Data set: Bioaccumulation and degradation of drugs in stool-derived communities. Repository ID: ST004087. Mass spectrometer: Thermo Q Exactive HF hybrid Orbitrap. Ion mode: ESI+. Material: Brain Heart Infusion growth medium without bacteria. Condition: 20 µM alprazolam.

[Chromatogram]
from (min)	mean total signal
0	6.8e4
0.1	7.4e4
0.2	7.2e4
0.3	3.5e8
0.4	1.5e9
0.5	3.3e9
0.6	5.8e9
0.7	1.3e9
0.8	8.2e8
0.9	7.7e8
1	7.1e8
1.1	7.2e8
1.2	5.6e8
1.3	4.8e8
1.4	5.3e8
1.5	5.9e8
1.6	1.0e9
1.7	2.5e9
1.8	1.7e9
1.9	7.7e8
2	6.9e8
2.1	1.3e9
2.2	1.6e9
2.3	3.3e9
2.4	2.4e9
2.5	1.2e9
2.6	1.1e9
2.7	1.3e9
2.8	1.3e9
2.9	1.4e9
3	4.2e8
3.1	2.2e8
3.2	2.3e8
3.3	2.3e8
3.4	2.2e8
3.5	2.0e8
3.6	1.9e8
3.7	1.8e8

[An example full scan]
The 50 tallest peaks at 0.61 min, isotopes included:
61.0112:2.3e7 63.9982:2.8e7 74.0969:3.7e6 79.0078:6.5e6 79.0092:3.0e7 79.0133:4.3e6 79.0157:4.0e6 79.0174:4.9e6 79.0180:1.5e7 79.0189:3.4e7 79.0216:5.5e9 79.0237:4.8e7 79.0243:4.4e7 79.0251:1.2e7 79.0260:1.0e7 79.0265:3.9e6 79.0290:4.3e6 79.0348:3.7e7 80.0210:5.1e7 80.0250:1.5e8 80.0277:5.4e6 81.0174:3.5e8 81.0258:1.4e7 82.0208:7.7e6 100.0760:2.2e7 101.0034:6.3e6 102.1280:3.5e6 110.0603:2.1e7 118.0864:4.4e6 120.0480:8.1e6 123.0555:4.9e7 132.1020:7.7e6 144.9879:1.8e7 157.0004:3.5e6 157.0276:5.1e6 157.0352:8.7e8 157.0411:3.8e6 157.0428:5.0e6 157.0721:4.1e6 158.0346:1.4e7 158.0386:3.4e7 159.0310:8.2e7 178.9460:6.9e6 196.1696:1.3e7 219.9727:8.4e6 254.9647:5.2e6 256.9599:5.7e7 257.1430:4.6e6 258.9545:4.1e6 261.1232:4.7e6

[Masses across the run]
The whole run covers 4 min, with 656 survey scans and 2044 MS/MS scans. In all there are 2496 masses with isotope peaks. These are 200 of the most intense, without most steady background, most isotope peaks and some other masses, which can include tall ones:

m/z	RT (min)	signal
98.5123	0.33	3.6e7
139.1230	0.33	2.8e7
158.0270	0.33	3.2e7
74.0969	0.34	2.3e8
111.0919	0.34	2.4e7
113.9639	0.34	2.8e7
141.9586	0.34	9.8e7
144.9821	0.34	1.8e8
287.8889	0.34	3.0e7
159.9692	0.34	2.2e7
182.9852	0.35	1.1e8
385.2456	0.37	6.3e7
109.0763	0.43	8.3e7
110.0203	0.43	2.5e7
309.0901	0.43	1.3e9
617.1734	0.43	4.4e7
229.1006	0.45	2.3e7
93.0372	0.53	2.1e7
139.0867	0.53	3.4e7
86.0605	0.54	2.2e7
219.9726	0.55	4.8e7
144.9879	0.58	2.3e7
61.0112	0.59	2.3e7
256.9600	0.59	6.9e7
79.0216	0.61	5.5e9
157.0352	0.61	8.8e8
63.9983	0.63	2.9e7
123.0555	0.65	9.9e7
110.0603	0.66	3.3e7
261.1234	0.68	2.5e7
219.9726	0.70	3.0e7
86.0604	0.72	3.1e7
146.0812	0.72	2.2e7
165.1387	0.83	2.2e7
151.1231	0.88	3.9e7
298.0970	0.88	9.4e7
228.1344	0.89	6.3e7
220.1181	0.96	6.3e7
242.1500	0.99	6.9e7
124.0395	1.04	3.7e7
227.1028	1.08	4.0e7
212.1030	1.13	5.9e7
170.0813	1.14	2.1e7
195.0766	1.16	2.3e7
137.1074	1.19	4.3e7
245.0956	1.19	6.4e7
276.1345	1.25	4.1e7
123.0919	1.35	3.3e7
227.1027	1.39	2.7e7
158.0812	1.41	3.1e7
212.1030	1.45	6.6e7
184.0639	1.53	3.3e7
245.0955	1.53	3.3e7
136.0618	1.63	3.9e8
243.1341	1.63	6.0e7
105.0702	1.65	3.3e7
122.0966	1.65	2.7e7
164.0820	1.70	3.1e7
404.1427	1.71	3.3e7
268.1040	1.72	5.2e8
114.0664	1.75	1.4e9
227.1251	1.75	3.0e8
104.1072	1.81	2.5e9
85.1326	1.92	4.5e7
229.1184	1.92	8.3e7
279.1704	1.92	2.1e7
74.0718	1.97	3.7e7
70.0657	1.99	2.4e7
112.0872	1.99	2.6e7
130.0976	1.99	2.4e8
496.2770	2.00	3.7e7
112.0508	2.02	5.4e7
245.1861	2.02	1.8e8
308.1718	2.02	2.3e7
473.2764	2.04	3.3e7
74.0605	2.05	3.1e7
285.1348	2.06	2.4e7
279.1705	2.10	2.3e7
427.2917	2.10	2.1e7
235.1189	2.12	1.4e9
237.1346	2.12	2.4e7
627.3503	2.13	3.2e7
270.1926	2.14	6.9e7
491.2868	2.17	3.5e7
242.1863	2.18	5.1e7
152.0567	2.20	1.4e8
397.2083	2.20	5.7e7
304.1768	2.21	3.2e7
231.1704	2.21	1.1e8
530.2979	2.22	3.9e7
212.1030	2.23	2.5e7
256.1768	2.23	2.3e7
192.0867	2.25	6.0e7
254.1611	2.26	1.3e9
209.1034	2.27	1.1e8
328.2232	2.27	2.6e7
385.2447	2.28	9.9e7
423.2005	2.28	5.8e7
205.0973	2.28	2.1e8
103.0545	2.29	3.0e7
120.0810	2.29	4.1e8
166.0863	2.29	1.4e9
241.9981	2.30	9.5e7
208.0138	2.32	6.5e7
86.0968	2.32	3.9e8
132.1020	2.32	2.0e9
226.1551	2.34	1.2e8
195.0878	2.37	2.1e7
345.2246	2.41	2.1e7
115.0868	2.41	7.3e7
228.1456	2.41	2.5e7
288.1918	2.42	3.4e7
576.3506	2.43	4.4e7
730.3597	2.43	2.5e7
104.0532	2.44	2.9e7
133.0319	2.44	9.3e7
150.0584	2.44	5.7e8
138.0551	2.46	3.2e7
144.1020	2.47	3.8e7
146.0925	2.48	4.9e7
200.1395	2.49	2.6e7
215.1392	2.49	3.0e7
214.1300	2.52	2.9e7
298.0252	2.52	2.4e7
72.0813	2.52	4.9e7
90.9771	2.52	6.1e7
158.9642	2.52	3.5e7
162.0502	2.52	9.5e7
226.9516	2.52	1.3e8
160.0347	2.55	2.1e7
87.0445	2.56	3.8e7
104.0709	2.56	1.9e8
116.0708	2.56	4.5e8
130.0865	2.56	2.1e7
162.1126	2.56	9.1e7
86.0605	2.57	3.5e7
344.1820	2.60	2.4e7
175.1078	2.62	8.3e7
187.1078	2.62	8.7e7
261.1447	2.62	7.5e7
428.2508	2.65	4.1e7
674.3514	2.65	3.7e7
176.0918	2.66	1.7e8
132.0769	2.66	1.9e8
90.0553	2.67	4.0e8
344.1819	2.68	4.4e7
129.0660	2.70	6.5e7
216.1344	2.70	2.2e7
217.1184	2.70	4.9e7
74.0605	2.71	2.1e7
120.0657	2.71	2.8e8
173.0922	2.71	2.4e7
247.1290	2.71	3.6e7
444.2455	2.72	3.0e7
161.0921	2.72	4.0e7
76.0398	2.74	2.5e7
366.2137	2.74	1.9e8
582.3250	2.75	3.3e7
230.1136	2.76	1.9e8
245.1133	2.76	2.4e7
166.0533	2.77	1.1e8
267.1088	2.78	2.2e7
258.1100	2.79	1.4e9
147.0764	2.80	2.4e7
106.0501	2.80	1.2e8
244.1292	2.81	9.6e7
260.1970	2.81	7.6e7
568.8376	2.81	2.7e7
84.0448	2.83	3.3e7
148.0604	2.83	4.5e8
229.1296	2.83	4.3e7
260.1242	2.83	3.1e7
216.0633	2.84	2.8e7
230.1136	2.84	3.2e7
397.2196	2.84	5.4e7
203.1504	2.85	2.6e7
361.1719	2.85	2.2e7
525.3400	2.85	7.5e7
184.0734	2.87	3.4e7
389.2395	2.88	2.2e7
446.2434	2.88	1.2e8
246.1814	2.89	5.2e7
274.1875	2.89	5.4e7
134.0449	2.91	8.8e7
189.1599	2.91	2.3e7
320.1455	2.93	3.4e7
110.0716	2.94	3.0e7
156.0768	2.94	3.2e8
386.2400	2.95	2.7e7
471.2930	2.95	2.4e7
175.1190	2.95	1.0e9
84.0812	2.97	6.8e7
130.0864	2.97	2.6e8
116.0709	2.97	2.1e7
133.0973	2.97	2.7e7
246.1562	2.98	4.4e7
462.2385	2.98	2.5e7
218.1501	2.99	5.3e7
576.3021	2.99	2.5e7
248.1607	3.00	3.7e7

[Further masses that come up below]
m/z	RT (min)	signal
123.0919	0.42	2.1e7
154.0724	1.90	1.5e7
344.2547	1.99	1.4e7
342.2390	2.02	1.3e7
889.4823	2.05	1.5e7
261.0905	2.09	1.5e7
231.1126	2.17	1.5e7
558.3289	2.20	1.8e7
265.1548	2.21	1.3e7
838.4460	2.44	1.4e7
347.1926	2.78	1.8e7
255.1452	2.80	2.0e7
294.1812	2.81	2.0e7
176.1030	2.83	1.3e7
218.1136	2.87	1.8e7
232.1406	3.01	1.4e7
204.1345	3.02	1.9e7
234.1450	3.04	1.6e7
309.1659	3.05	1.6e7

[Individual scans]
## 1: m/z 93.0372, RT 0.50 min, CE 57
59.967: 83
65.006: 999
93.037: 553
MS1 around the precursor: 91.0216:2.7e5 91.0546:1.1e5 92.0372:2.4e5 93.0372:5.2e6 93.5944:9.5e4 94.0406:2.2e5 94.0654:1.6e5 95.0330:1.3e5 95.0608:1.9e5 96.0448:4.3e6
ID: [M+H]+ of C3H8OS; best candidate, uncertain: 1-methylsulfinylethane, CCS(C)=O.
Ranked candidates for C3H8OS [M+H]+:
  0.51 1-methylsulfinylethane, CCS(C)=O
  0.49 other
Peak assignments:
  m/z 65.006 CH5OS+ (C2H4 lost)
  m/z 93.037 C3H9OS+ (precursor)

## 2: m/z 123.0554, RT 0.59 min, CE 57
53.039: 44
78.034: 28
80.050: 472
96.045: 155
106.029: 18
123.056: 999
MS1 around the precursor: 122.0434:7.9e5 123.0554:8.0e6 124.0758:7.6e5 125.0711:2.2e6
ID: [M+H]+, C6H6N2O, NC(=O)c1cccnc1, Nicotinamide [level 2]. (Organoheterocyclic compounds / Pyridines and derivatives).
Peak assignments:
  m/z 53.039 C4H5+ (C2H2N2O lost)
  m/z 78.034 C5H4N+ (CH3NO lost)
  m/z 80.050 C5H6N+ (HNCO lost)
  m/z 96.045 C5H6NO+ (HCN lost)
  m/z 106.029 C6H4NO+ (NH3 lost)
  m/z 123.056 C6H7N2O+ (precursor)

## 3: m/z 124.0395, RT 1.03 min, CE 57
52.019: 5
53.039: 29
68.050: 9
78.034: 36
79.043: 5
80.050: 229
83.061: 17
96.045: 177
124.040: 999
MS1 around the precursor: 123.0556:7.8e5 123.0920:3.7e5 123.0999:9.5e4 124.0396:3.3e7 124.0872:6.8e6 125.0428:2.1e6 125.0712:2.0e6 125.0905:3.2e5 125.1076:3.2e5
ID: [M+H]+ of nicotinic acid (C6H5NO2); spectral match. c1ncccc1C(=O)O Ambiguous: Isonicotinic acid (O=C(O)c1ccncc1) fits too. Compound class: Organoheterocyclic compounds > Pyridines and derivatives.
Peak assignments:
  m/z 53.039 C4H5+ (C2HNO2 lost)
  m/z 68.050 C4H6N+ (C2O2 lost)
  m/z 78.034 C5H4N+ (CH2O2 lost)
  m/z 80.050 C5H6N+ (CO2 lost)
  m/z 96.045 C5H6NO+ (CO lost)
  m/z 124.040 C6H6NO2+ (precursor)

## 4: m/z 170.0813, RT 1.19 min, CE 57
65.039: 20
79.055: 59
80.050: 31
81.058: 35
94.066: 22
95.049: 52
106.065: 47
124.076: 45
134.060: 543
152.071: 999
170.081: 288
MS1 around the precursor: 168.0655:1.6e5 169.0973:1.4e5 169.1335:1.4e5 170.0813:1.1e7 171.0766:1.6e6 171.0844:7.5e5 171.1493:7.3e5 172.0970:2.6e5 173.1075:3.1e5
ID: Level 2: pyridoxine | C8H11NO3 | [M+H]+ | Cc1ncc(CO)c(CO)c1O. Compound class: Organoheterocyclic compounds / Pyridines and derivatives.
Peak assignments:
  m/z 79.055 C6H7+ (C2H5NO3 lost)
  m/z 80.050 C5H6N+ (C3H6O3 lost)
  m/z 94.066 C6H8N+ (C2H4O3 lost)
  m/z 95.049 C6H7O+ (C2H5NO2 lost)
  m/z 106.065 C7H8N+ (CH2O2 + H2O lost)
  m/z 124.076 C7H10NO+ (CH2O2 lost)
  m/z 134.060 C8H8NO+ (2 H2O lost)
  m/z 152.071 C8H10NO2+ (H2O lost)
  m/z 170.081 C8H12NO3+ (precursor)

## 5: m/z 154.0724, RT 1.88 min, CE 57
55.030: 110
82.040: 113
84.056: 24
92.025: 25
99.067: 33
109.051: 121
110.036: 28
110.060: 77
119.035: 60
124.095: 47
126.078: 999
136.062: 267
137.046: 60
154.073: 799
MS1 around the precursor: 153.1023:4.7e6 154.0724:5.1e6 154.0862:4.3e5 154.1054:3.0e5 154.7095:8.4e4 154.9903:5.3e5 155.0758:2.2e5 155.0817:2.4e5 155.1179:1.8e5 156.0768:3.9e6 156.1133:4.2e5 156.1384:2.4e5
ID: [M+H]+ of C5H7N5O; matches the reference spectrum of Nc1ncnc(N)c1NC=O. Compound class: Organoheterocyclic compounds / Diazines.
Peak assignments:
  m/z 55.030 C2H3N2+ (C3H5N3O lost)
  m/z 82.040 C3H4N3+ (C2H4N2O lost)
  m/z 84.056 C3H6N3+ (C2H2N2O lost)
  m/z 92.025 C4H2N3+ (CH6N2O lost)
  m/z 109.051 C4H5N4+ (CH3NO lost)
  m/z 110.036 C4H4N3O+ (CH4N2 lost)
  m/z 119.035 C5H3N4+ (H2O + NH3 lost)
  m/z 136.062 C5H6N5+ (H2O lost)
  m/z 137.046 C5H5N4O+ (NH3 lost)
  m/z 154.073 C5H8N5O+ (precursor)

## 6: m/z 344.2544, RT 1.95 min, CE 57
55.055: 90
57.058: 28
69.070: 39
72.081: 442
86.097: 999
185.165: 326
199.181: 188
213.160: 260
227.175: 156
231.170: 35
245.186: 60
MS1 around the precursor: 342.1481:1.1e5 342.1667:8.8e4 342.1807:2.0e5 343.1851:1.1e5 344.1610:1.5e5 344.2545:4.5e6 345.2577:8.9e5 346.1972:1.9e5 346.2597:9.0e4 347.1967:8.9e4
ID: Tentatively Val-Leu-Ile, CCC(C)C(NC(=O)C(CC(C)C)NC(=O)C(N)C(C)C)C(=O)O or a related isomer (C17H33N3O4, [M+H]+). Likely class: Polypeptides.
Peak assignments:
  m/z 55.055 C4H7+
  m/z 72.081 C4H10N+
  m/z 86.097 C5H12N+
  m/z 185.165 C10H21N2O+
  m/z 199.181 C11H23N2O+
  m/z 213.160 C11H21N2O2+
  m/z 227.175 C12H23N2O2+
  m/z 245.186 C12H25N2O3+ (C5H9NO lost)

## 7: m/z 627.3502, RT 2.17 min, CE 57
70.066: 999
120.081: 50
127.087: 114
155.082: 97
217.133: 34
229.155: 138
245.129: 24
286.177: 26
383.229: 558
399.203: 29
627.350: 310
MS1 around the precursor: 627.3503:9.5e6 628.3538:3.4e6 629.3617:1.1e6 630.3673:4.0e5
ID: [M+H]+ of C32H46N6O7; probably Isoleucine, L-prolyl-phenylalanyl-prolylglycyl-prolyl-, CCC(C)C(NC(=O)C1CCCN1C(=O)CNC(=O)C1CCCN1C(=O)C(Cc1ccccc1)NC(=O)C1CCCN1)C(=O)O or a near isomer. Likely class: Polypeptides.
Peak assignments:
  m/z 70.066 C4H8N+
  m/z 120.081 C8H10N+
  m/z 127.087 C6H11N2O+
  m/z 155.082 C7H11N2O2+
  m/z 229.155 C11H21N2O3+
  m/z 383.229 C18H31N4O5+
  m/z 627.350 C32H47N6O7+ (precursor)

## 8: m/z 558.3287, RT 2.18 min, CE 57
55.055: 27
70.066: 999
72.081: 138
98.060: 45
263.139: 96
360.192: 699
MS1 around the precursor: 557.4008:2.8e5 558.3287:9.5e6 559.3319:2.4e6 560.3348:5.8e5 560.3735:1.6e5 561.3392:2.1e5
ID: [M+H]+ of C29H43N5O6; probably CC(C)C(N)C(=O)NC(C(=O)N1CCCC1C(=O)N1CCCC1C(=O)NC(Cc1ccccc1)C(=O)O)C(C)C or a near isomer. Likely class: Polypeptides.
Peak assignments:
  m/z 70.066 C4H8N+
  m/z 72.081 C4H10N+
  m/z 98.060 C5H8NO+
  m/z 263.139 C14H19N2O3+
  m/z 360.192 C19H26N3O4+

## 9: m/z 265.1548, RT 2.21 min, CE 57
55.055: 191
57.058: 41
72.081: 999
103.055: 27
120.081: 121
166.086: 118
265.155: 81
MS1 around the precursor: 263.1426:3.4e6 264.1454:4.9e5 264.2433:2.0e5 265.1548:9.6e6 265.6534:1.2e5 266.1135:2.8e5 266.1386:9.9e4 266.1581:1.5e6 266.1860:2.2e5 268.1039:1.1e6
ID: [M+H]+ of Valylphenylalanine (C14H20N2O3); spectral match. CC(C)C(N)C(=O)NC(Cc1ccccc1)C(=O)O. (Organic acids and derivatives / Carboxylic acids and derivatives).
Peak assignments:
  m/z 55.055 C4H7+
  m/z 72.081 C4H10N+ valine immonium
  m/z 103.055 C8H7+
  m/z 120.081 C8H10N+ phenylalanine immonium
  m/z 166.086 C9H12NO2+ (C5H9NO lost)
  m/z 265.155 C14H21N2O3+ (precursor)

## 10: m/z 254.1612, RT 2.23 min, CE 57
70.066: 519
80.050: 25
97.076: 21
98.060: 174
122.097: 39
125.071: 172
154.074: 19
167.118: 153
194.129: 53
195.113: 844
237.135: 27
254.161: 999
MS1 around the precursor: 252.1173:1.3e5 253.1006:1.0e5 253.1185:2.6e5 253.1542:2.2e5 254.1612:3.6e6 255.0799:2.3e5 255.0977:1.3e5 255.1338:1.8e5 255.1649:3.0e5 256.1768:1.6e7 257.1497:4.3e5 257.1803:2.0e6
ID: Tentatively Verpacamide A, NC(N)=NCCCC1NC(=O)C2CCCN2C1=O or a related isomer (C11H19N5O2, [M+H]+). Likely class: Carboxylic acids and derivatives.
Peak assignments:
  m/z 70.066 C4H8N+
  m/z 98.060 C5H8NO+
  m/z 122.097 C8H12N+
  m/z 125.071 C6H9N2O+
  m/z 167.118 C9H15N2O+ (C2H5N3O lost)
  m/z 194.129 C10H16N3O+ (CH4N2O lost)
  m/z 195.113 C10H15N2O2+ (CH5N3 lost)
  m/z 254.161 C11H20N5O2+ (precursor)

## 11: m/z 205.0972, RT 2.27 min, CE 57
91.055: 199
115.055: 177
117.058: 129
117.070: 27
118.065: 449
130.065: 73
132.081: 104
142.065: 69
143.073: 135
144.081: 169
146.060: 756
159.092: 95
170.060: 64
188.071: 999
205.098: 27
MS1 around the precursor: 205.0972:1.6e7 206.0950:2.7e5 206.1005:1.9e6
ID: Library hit: Tryptophan; C11H12N2O2; [M+H]+; NC(Cc1c[nH]c2ccccc12)C(=O)O. Compound class: Organoheterocyclic compounds / Indoles and derivatives.
Peak assignments:
  m/z 91.055 C7H7+
  m/z 115.055 C9H7+ (C2H6N2O2 lost)
  m/z 117.058 C8H7N+•
  m/z 117.070 C9H9+ (C2H4N2O2 lost)
  m/z 118.065 C8H8N+ (C3H5NO2 lost)
  m/z 130.065 C9H8N+ indolylmethyl (quinolinium)
  m/z 132.081 C9H10N+ (C2H3NO2 lost)
  m/z 142.065 C10H8N+ (CH5NO2 lost)
  m/z 143.073 C10H9N+•
  m/z 144.081 C10H10N+ (CH3NO2 lost)
  m/z 146.060 C9H8NO+ (C2H5NO lost)
  m/z 159.092 C10H11N2+ tryptophan immonium
  m/z 170.060 C11H8NO+ (H2O + NH3 lost)
  m/z 188.071 C11H10NO2+ (NH3 lost)
  m/z 205.098 C11H13N2O2+ (precursor)

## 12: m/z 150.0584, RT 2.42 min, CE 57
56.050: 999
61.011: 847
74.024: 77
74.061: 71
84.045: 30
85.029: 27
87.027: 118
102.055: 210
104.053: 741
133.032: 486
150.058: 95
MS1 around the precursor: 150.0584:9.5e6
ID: [M+H]+, C5H11NO2S, C(CSC)C(N)C(=O)O, Methionine [level 2]. (Organic acids and derivatives > Carboxylic acids and derivatives).
Peak assignments:
  m/z 56.050 C3H6N+ (C2H6O2S lost)
  m/z 61.011 C2H5S+ (C3H7NO2 lost)
  m/z 74.024 C2H4NO2+ (C3H8S lost)
  m/z 74.061 C3H8NO+ (C2H4OS lost)
  m/z 84.045 C4H6NO+
  m/z 85.029 C4H5O2+
  m/z 87.027 C4H7S+ (CH5NO2 lost)
  m/z 102.055 C4H8NO2+ (CH4S lost)
  m/z 104.053 C4H10NS+ (CH2O2 lost)
  m/z 133.032 C5H9O2S+ (NH3 lost)
  m/z 150.058 C5H12NO2S+ (precursor)

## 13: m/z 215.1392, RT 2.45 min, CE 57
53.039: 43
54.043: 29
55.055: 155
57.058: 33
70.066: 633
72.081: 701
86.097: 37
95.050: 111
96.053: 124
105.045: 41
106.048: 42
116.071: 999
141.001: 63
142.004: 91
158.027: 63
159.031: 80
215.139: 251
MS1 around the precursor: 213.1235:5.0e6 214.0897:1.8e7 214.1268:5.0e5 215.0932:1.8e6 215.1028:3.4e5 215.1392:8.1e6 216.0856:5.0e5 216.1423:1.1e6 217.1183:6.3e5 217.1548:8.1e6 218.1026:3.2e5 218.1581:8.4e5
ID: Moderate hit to Valylproline, CC(C)C(N)C(=O)N1CCCC1C(=O)O; C10H18N2O3 as [M+H]+. The formula is firmer than the structure. Belongs to Organic acids and derivatives > Carboxylic acids and derivatives.
Peak assignments:
  m/z 55.055 C4H7+
  m/z 70.066 C4H8N+
  m/z 72.081 C4H10N+
  m/z 86.097 C5H12N+
  m/z 116.071 C5H10NO2+ (C5H9NO lost)
  m/z 215.139 C10H19N2O3+ (precursor)

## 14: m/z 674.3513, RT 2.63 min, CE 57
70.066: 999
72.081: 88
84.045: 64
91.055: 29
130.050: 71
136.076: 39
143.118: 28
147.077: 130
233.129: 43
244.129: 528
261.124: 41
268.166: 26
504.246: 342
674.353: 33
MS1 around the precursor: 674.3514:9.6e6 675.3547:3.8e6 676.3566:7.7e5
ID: Tentatively CC(N)C(=O)NC(C(=O)N1CCCC1C(=O)NC(Cc1ccc(O)cc1)C(=O)N1CCCC1C(=O)NC(CCC(N)=O)C(=O)O)C(C)C or a related isomer (C32H47N7O9, [M+H]+). Likely class: Carboxylic acids and derivatives.
Peak assignments:
  m/z 70.066 C4H8N+
  m/z 72.081 C4H10N+
  m/z 84.045 C4H6NO+
  m/z 130.050 C5H8NO3+
  m/z 147.077 C5H11N2O3+
  m/z 233.129 C13H17N2O2+
  m/z 244.129 C10H18N3O4+
  m/z 261.124 C14H17N2O3+
  m/z 504.246 C24H34N5O7+
  m/z 674.353 C32H48N7O9+ (precursor)

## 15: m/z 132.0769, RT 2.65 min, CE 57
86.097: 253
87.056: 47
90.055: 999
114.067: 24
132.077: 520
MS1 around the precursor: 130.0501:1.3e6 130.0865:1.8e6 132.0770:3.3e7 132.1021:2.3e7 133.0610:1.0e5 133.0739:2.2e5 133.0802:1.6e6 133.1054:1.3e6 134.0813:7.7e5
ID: Likely Creatine, CN(CC(=O)O)C(=N)N (C4H9N3O2, [M+H]+). Likely class: Carboxylic acids and derivatives.
Ranked candidates for C4H9N3O2 [M+H]+:
  0.89 Creatine, CN(CC(=O)O)C(=N)N
  0.11 other
Peak assignments:
  m/z 87.056 C3H7N2O+ (CH3NO lost)
  m/z 90.055 C3H8NO2+ (CH2N2 lost)
  m/z 132.077 C4H10N3O2+ (precursor)

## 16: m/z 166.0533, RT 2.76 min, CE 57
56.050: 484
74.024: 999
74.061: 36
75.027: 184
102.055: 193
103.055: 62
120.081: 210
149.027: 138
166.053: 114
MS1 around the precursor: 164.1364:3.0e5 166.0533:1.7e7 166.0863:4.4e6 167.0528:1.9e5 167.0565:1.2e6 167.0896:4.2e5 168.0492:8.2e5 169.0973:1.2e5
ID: C5H11NO3S, seen as [M+H]+. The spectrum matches Methionine sulfoxide, CS(=O)CCC(N)C(=O)O (MSI level 2). Compound class: Organic acids and derivatives > Carboxylic acids and derivatives.
Peak assignments:
  m/z 56.050 C3H6N+
  m/z 74.024 C2H4NO2+ (C3H8OS lost)
  m/z 74.061 C3H8NO+ (C2H4O2S lost)
  m/z 102.055 C4H8NO2+ (CH4OS lost)
  m/z 149.027 C5H9O3S+ (NH3 lost)
  m/z 166.053 C5H12NO3S+ (precursor)

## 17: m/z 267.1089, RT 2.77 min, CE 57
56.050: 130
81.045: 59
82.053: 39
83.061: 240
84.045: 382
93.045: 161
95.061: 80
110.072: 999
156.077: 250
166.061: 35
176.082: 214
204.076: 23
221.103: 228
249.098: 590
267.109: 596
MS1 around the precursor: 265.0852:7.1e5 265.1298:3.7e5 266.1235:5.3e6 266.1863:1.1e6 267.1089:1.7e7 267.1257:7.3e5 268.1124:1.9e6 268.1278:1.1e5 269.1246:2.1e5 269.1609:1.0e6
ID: Tentatively O=C1CCC(C(=O)NC(Cc2cnc[nH]2)C(=O)O)N1 or a related isomer (C11H14N4O4, [M+H]+). Likely class: Carboxylic acids and derivatives.
Peak assignments:
  m/z 56.050 C3H6N+
  m/z 81.045 C4H5N2+
  m/z 83.061 C4H7N2+
  m/z 84.045 C4H6NO+
  m/z 93.045 C5H5N2+
  m/z 95.061 C5H7N2+
  m/z 110.072 C5H8N3+
  m/z 156.077 C6H10N3O2+
  m/z 176.082 C9H10N3O+ (C2H5NO3 lost)
  m/z 221.103 C10H13N4O2+ (CH2O2 lost)
  m/z 267.109 C11H15N4O4+ (precursor)

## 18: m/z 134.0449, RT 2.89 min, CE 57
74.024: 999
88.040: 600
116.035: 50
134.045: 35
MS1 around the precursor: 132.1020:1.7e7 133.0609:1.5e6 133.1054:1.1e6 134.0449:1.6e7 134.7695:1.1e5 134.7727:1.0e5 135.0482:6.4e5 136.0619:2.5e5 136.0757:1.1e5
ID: Aspartic acid, NC(CC(=O)O)C(=O)O; C4H7NO4, [M+H]+. No standard was run. Likely class: Carboxylic acids and derivatives.
Ranked candidates for C4H7NO4 [M+H]+:
  0.97 Aspartic acid, NC(CC(=O)O)C(=O)O
  0.03 other
Peak assignments:
  m/z 74.024 C2H4NO2+ (C2H4O2 lost)
  m/z 88.040 C3H6NO2+ (CH2O2 lost)
  m/z 116.035 C4H6NO3+ (H2O lost)
  m/z 134.045 C4H8NO4+ (precursor)

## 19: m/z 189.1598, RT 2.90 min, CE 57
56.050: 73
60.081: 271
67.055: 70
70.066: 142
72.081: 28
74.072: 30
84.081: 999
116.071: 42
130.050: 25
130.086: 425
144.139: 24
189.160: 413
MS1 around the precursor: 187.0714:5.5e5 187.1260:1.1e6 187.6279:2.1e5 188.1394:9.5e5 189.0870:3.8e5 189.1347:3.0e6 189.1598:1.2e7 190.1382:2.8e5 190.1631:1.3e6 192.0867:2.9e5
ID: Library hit: Nepsilon,nepsilon,nepsilon-trimethyllysine; C9H20N2O2; [M+H]+; C[N+](C)(C)CCCCC(N)C(=O)[O-]. Compound class: Carboxylic acids and derivatives.
Peak assignments:
  m/z 56.050 C3H6N+
  m/z 60.081 C3H10N+ protonated trimethylamine
  m/z 67.055 C5H7+
  m/z 84.081 C5H10N+
  m/z 130.086 C6H12NO2+ (C3H9N lost)
  m/z 144.139 C8H18NO+ (CH3NO lost)
  m/z 189.160 C9H21N2O2+ (precursor)

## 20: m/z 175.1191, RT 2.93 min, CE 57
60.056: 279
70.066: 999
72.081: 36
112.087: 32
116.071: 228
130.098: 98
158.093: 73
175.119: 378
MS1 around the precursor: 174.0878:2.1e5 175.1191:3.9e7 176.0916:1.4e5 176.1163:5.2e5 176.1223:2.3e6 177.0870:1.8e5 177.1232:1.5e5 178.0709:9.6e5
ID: Level 2: Arginine | C6H14N4O2 | [M+H]+ | N=C(N)NCCCC(N)C(=O)O. Class: Carboxylic acids and derivatives.
Peak assignments:
  m/z 70.066 C4H8N+
  m/z 72.081 C4H10N+
  m/z 112.087 C5H10N3+ (CH5NO2 lost)
  m/z 116.071 C5H10NO2+ (CH5N3 lost)
  m/z 130.098 C5H12N3O+ (CH3NO lost)
  m/z 158.093 C6H12N3O2+ (NH3 lost)
  m/z 175.119 C6H15N4O2+ (precursor)

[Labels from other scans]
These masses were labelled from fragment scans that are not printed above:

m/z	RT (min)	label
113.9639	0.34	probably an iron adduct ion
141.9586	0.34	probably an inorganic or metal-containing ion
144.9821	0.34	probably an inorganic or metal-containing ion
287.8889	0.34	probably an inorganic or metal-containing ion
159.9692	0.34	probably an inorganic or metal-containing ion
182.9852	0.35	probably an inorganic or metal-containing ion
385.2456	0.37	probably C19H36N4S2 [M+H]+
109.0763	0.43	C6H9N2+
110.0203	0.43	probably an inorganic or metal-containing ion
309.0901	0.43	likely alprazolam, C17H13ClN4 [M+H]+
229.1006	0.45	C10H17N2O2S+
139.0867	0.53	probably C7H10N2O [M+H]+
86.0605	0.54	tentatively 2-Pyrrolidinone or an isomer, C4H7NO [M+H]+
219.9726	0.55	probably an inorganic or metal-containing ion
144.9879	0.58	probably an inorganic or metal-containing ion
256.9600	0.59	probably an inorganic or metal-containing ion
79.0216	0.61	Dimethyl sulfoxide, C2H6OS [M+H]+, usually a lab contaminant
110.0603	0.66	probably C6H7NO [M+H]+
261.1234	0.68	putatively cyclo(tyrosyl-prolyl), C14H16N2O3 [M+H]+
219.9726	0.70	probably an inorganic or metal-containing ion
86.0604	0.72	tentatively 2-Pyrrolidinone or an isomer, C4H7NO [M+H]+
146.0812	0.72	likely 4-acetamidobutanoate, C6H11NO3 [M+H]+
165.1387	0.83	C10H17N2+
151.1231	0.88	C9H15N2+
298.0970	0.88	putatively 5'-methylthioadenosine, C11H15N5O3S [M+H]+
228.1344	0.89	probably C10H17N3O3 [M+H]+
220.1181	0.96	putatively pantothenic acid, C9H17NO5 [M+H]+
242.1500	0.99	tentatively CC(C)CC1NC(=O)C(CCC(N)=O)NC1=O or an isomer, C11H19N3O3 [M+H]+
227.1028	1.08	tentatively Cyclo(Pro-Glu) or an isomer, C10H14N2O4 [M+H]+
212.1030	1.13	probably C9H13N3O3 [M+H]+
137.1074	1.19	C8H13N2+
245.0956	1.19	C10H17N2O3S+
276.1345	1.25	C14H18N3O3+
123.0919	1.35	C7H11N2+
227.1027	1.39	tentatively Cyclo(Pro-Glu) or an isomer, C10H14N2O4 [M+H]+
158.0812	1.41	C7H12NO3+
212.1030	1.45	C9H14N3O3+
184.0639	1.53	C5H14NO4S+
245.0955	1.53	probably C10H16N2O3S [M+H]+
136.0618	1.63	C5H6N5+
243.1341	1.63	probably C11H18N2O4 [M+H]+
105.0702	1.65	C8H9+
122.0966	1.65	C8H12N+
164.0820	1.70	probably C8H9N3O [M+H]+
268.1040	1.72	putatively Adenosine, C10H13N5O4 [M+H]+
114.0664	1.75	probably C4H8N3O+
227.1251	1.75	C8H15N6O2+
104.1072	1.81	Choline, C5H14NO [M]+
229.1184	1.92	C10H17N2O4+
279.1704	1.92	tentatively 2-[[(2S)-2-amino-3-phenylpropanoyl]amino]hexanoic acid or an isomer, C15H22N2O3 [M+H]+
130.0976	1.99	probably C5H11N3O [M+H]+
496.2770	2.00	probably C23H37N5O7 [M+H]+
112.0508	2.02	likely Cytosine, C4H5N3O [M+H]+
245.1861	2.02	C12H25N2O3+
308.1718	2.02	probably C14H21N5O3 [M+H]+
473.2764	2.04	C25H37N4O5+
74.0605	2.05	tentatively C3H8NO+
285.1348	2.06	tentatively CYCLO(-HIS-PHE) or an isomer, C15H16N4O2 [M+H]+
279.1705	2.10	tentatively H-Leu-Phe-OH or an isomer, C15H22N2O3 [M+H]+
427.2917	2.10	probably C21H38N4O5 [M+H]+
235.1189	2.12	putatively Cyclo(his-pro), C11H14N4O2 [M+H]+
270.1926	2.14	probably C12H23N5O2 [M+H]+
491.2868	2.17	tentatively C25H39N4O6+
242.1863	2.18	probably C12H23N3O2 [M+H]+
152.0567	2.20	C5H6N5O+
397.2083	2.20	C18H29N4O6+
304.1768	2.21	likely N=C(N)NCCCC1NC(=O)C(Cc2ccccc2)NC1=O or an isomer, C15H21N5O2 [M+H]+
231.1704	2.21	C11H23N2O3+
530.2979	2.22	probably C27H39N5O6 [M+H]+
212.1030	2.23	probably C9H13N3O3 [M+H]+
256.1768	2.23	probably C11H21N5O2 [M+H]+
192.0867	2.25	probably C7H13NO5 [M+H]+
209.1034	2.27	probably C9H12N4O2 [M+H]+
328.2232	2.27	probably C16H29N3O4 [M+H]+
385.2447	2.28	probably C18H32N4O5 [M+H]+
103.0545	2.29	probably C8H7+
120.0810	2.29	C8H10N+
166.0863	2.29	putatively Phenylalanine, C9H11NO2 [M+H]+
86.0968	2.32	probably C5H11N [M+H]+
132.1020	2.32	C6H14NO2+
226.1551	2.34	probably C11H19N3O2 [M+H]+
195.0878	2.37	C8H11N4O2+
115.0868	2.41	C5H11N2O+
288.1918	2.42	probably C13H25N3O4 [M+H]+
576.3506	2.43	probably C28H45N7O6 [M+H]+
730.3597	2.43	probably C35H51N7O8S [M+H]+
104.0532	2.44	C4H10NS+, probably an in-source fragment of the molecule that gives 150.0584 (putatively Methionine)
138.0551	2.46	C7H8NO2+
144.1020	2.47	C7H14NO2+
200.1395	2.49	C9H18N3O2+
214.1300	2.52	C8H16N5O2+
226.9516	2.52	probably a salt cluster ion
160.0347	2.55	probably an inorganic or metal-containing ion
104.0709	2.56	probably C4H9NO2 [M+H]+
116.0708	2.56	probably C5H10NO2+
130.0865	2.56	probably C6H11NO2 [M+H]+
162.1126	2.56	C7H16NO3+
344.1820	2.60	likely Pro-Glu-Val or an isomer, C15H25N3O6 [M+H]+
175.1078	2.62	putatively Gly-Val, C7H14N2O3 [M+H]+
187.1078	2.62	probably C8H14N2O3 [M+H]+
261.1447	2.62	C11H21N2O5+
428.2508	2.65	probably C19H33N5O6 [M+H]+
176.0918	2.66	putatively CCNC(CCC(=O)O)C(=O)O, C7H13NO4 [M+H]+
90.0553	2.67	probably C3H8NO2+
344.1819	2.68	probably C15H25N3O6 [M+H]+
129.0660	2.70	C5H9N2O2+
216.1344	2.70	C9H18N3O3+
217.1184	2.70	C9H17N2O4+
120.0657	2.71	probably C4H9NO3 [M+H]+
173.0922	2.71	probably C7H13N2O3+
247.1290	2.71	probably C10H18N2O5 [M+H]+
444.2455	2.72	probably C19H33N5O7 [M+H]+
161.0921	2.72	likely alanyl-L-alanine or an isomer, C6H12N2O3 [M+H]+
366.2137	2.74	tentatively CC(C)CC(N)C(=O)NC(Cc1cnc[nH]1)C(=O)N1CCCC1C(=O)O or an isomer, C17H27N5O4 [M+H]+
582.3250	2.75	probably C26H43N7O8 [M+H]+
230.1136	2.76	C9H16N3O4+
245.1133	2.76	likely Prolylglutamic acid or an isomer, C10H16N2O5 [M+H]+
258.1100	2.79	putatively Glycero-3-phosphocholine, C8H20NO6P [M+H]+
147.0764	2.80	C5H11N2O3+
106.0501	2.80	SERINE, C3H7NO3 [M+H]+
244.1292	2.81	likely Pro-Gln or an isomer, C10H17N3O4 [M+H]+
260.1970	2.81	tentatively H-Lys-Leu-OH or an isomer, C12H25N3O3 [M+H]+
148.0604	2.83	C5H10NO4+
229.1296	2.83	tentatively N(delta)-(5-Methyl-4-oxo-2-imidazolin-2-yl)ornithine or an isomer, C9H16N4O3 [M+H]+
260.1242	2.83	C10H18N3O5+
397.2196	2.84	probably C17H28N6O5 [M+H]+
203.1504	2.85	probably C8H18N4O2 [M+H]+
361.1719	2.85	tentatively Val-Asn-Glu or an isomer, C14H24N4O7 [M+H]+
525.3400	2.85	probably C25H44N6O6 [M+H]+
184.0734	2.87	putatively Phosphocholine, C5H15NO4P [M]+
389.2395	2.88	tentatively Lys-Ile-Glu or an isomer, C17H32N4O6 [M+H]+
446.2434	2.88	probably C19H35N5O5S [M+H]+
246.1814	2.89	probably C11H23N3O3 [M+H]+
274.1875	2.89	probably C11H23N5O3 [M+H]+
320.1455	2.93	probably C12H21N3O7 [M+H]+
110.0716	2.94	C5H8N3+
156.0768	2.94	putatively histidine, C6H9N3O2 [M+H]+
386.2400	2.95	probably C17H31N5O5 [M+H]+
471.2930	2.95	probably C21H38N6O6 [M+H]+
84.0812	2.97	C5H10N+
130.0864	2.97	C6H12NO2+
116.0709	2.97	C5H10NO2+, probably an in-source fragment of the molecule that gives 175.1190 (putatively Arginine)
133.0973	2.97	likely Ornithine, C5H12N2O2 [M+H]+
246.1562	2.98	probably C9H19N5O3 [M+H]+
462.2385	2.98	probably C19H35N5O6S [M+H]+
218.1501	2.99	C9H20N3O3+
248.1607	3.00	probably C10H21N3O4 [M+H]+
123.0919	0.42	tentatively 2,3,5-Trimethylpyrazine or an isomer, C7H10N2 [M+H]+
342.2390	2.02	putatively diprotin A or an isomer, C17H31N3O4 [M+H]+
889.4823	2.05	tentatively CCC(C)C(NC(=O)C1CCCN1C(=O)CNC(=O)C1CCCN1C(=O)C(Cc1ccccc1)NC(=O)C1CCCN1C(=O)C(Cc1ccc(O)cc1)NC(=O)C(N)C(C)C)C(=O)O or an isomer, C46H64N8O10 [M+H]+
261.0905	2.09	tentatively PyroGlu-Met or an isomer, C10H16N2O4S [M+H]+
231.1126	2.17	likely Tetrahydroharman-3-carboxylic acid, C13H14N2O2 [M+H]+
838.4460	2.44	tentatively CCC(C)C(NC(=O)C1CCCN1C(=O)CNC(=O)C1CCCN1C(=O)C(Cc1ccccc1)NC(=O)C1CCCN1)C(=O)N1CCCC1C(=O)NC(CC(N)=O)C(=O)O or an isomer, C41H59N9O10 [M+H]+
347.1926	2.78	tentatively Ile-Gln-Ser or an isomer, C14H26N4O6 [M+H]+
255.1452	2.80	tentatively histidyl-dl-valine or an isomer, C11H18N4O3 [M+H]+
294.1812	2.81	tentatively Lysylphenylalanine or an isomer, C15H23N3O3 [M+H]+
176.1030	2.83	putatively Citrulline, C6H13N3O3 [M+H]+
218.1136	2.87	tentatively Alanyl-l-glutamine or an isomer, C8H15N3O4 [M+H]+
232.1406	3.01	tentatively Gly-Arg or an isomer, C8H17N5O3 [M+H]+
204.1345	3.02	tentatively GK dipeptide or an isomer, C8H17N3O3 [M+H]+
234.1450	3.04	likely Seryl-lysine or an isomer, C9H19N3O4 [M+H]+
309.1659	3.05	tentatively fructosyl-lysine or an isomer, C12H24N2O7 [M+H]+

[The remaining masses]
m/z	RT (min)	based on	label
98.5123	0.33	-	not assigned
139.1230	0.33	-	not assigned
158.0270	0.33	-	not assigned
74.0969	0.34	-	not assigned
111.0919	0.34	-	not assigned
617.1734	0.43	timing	probably [2M+H]+ of the molecule that gives 309.0901 (likely alprazolam)
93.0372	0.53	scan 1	tentatively 1-methylsulfinylethane, C3H8OS [M+H]+
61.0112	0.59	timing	probably [M+H-H2O]+ of the molecule that gives 79.0216 (Dimethyl sulfoxide), usually a lab contaminant
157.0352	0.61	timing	probably [2M+H]+ of the molecule that gives 79.0216 (Dimethyl sulfoxide), usually a lab contaminant
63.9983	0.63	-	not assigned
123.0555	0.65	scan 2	putatively Nicotinamide, C6H6N2O [M+H]+
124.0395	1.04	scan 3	putatively nicotinic acid or an isomer, C6H5NO2 [M+H]+
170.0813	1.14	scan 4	putatively pyridoxine, C8H11NO3 [M+H]+
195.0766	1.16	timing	probably [M+H-NH3]+ of the molecule that gives 212.1030 (C9H13N3O3)
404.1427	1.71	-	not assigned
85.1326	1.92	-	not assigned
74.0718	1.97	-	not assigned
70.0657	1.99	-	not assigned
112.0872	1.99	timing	probably [M+H-H2O]+ of the molecule that gives 130.0976 (C5H11N3O)
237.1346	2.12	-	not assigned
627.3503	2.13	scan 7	likely Isoleucine, L-prolyl-phenylalanyl-prolylglycyl-prolyl- or an isomer, C32H46N6O7 [M+H]+
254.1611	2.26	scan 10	tentatively Verpacamide A or an isomer, C11H19N5O2 [M+H]+
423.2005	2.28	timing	probably [M+K]+ of the molecule that gives 385.2447 (C18H32N4O5)
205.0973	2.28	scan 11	putatively Tryptophan, C11H12N2O2 [M+H]+
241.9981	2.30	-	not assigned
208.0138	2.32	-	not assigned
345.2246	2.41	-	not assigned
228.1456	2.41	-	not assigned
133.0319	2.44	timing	probably [M+H-NH3]+ of the molecule that gives 150.0584 (putatively Methionine)
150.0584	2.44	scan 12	putatively Methionine, C5H11NO2S [M+H]+
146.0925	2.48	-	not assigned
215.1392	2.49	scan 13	tentatively Valylproline or an isomer, C10H18N2O3 [M+H]+
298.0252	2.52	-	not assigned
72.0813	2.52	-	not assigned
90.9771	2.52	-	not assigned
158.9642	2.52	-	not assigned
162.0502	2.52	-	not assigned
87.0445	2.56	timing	probably [M+H-NH3]+ of the molecule that gives 104.0709 (C4H9NO2)
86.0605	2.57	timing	probably [M+H-H2O]+ of the molecule that gives 104.0709 (C4H9NO2)
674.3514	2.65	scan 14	tentatively CC(N)C(=O)NC(C(=O)N1CCCC1C(=O)NC(Cc1ccc(O)cc1)C(=O)N1CCCC1C(=O)NC(CCC(N)=O)C(=O)O)C(C)C or an isomer, C32H47N7O9 [M+H]+
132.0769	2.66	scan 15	likely Creatine, C4H9N3O2 [M+H]+
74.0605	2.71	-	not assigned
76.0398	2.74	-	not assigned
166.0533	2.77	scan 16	putatively Methionine sulfoxide, C5H11NO3S [M+H]+
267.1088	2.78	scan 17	tentatively O=C1CCC(C(=O)NC(Cc2cnc[nH]2)C(=O)O)N1 or an isomer, C11H14N4O4 [M+H]+
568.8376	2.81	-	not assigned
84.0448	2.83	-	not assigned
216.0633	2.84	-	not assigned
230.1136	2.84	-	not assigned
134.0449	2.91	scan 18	Aspartic acid, C4H7NO4 [M+H]+
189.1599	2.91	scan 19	putatively Nepsilon,nepsilon,nepsilon-trimethyllysine, C9H20N2O2 [M+H]+
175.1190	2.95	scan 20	putatively Arginine, C6H14N4O2 [M+H]+
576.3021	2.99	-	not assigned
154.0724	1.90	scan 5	putatively Nc1ncnc(N)c1NC=O, C5H7N5O [M+H]+
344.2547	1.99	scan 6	tentatively Val-Leu-Ile or an isomer, C17H33N3O4 [M+H]+
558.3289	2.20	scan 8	likely CC(C)C(N)C(=O)NC(C(=O)N1CCCC1C(=O)N1CCCC1C(=O)NC(Cc1ccccc1)C(=O)O)C(C)C or an isomer, C29H43N5O6 [M+H]+
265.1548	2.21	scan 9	putatively Valylphenylalanine, C14H20N2O3 [M+H]+

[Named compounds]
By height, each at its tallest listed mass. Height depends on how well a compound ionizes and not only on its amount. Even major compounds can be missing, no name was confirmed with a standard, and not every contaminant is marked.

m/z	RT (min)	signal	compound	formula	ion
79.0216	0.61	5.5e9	Dimethyl sulfoxide, usually a lab contaminant	C2H6OS	[M+H]+
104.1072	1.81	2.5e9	Choline	C5H14NO	[M]+
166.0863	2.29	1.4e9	putatively Phenylalanine	C9H11NO2	[M+H]+
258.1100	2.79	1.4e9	putatively Glycero-3-phosphocholine	C8H20NO6P	[M+H]+
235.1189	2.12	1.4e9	putatively Cyclo(his-pro)	C11H14N4O2	[M+H]+
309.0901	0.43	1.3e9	likely alprazolam	C17H13ClN4	[M+H]+
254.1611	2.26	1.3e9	tentatively Verpacamide A or an isomer	C11H19N5O2	[M+H]+
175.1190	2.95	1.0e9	putatively Arginine	C6H14N4O2	[M+H]+
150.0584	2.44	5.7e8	putatively Methionine	C5H11NO2S	[M+H]+
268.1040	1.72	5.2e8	putatively Adenosine	C10H13N5O4	[M+H]+
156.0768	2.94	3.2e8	putatively histidine	C6H9N3O2	[M+H]+
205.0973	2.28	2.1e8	putatively Tryptophan	C11H12N2O2	[M+H]+
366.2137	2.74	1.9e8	tentatively CC(C)CC(N)C(=O)NC(Cc1cnc[nH]1)C(=O)N1CCCC1C(=O)O or an isomer	C17H27N5O4	[M+H]+
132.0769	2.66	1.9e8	likely Creatine	C4H9N3O2	[M+H]+
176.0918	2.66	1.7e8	putatively CCNC(CCC(=O)O)C(=O)O	C7H13NO4	[M+H]+
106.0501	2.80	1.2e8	SERINE	C3H7NO3	[M+H]+
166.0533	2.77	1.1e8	putatively Methionine sulfoxide	C5H11NO3S	[M+H]+
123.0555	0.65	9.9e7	putatively Nicotinamide	C6H6N2O	[M+H]+
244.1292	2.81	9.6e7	likely Pro-Gln or an isomer	C10H17N3O4	[M+H]+
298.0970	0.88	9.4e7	putatively 5'-methylthioadenosine	C11H15N5O3S	[M+H]+
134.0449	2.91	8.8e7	Aspartic acid	C4H7NO4	[M+H]+
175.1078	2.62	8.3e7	putatively Gly-Val	C7H14N2O3	[M+H]+
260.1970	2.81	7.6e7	tentatively H-Lys-Leu-OH or an isomer	C12H25N3O3	[M+H]+
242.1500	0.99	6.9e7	tentatively CC(C)CC1NC(=O)C(CCC(N)=O)NC1=O or an isomer	C11H19N3O3	[M+H]+
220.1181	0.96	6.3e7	putatively pantothenic acid	C9H17NO5	[M+H]+
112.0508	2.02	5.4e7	likely Cytosine	C4H5N3O	[M+H]+
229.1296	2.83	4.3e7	tentatively N(delta)-(5-Methyl-4-oxo-2-imidazolin-2-yl)ornithine or an isomer	C9H16N4O3	[M+H]+
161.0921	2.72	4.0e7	likely alanyl-L-alanine or an isomer	C6H12N2O3	[M+H]+
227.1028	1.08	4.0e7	tentatively Cyclo(Pro-Glu) or an isomer	C10H14N2O4	[M+H]+
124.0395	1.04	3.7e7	putatively nicotinic acid or an isomer	C6H5NO2	[M+H]+
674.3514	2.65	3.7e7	tentatively CC(N)C(=O)NC(C(=O)N1CCCC1C(=O)NC(Cc1ccc(O)cc1)C(=O)N1CCCC1C(=O)NC(CCC(N)=O)C(=O)O)C(C)C or an isomer	C32H47N7O9	[M+H]+
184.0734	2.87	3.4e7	putatively Phosphocholine	C5H15NO4P	[M]+
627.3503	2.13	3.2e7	likely Isoleucine, L-prolyl-phenylalanyl-prolylglycyl-prolyl- or an isomer	C32H46N6O7	[M+H]+
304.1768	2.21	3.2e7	likely N=C(N)NCCCC1NC(=O)C(Cc2ccccc2)NC1=O or an isomer	C15H21N5O2	[M+H]+
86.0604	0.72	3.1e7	tentatively 2-Pyrrolidinone or an isomer	C4H7NO	[M+H]+
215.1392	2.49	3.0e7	tentatively Valylproline or an isomer	C10H18N2O3	[M+H]+
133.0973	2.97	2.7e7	likely Ornithine	C5H12N2O2	[M+H]+
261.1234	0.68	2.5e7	putatively cyclo(tyrosyl-prolyl)	C14H16N2O3	[M+H]+
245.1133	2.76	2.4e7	likely Prolylglutamic acid or an isomer	C10H16N2O5	[M+H]+
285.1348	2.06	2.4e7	tentatively CYCLO(-HIS-PHE) or an isomer	C15H16N4O2	[M+H]+
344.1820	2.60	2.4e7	likely Pro-Glu-Val or an isomer	C15H25N3O6	[M+H]+
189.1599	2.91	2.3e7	putatively Nepsilon,nepsilon,nepsilon-trimethyllysine	C9H20N2O2	[M+H]+
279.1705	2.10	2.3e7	tentatively H-Leu-Phe-OH or an isomer	C15H22N2O3	[M+H]+
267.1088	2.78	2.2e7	tentatively O=C1CCC(C(=O)NC(Cc2cnc[nH]2)C(=O)O)N1 or an isomer	C11H14N4O4	[M+H]+
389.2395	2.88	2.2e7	tentatively Lys-Ile-Glu or an isomer	C17H32N4O6	[M+H]+
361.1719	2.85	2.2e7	tentatively Val-Asn-Glu or an isomer	C14H24N4O7	[M+H]+
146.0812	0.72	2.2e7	likely 4-acetamidobutanoate	C6H11NO3	[M+H]+
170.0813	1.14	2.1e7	putatively pyridoxine	C8H11NO3	[M+H]+
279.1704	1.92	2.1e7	tentatively 2-[[(2S)-2-amino-3-phenylpropanoyl]amino]hexanoic acid or an isomer	C15H22N2O3	[M+H]+
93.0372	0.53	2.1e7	tentatively 1-methylsulfinylethane	C3H8OS	[M+H]+
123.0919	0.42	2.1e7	tentatively 2,3,5-Trimethylpyrazine or an isomer	C7H10N2	[M+H]+
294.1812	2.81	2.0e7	tentatively Lysylphenylalanine or an isomer	C15H23N3O3	[M+H]+
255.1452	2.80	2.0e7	tentatively histidyl-dl-valine or an isomer	C11H18N4O3	[M+H]+
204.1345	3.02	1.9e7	tentatively GK dipeptide or an isomer	C8H17N3O3	[M+H]+
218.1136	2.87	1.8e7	tentatively Alanyl-l-glutamine or an isomer	C8H15N3O4	[M+H]+
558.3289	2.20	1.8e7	likely CC(C)C(N)C(=O)NC(C(=O)N1CCCC1C(=O)N1CCCC1C(=O)NC(Cc1ccccc1)C(=O)O)C(C)C or an isomer	C29H43N5O6	[M+H]+
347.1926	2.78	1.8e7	tentatively Ile-Gln-Ser or an isomer	C14H26N4O6	[M+H]+
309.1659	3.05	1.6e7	tentatively fructosyl-lysine or an isomer	C12H24N2O7	[M+H]+
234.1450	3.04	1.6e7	likely Seryl-lysine or an isomer	C9H19N3O4	[M+H]+
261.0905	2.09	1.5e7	tentatively PyroGlu-Met or an isomer	C10H16N2O4S	[M+H]+
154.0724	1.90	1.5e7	putatively Nc1ncnc(N)c1NC=O	C5H7N5O	[M+H]+
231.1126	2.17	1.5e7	likely Tetrahydroharman-3-carboxylic acid	C13H14N2O2	[M+H]+
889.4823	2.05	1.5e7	tentatively CCC(C)C(NC(=O)C1CCCN1C(=O)CNC(=O)C1CCCN1C(=O)C(Cc1ccccc1)NC(=O)C1CCCN1C(=O)C(Cc1ccc(O)cc1)NC(=O)C(N)C(C)C)C(=O)O or an isomer	C46H64N8O10	[M+H]+
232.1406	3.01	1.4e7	tentatively Gly-Arg or an isomer	C8H17N5O3	[M+H]+
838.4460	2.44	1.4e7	tentatively CCC(C)C(NC(=O)C1CCCN1C(=O)CNC(=O)C1CCCN1C(=O)C(Cc1ccccc1)NC(=O)C1CCCN1)C(=O)N1CCCC1C(=O)NC(CC(N)=O)C(=O)O or an isomer	C41H59N9O10	[M+H]+
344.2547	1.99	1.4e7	tentatively Val-Leu-Ile or an isomer	C17H33N3O4	[M+H]+
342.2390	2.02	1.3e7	putatively diprotin A or an isomer	C17H31N3O4	[M+H]+
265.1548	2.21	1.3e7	putatively Valylphenylalanine	C14H20N2O3	[M+H]+
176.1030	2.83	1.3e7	putatively Citrulline	C6H13N3O3	[M+H]+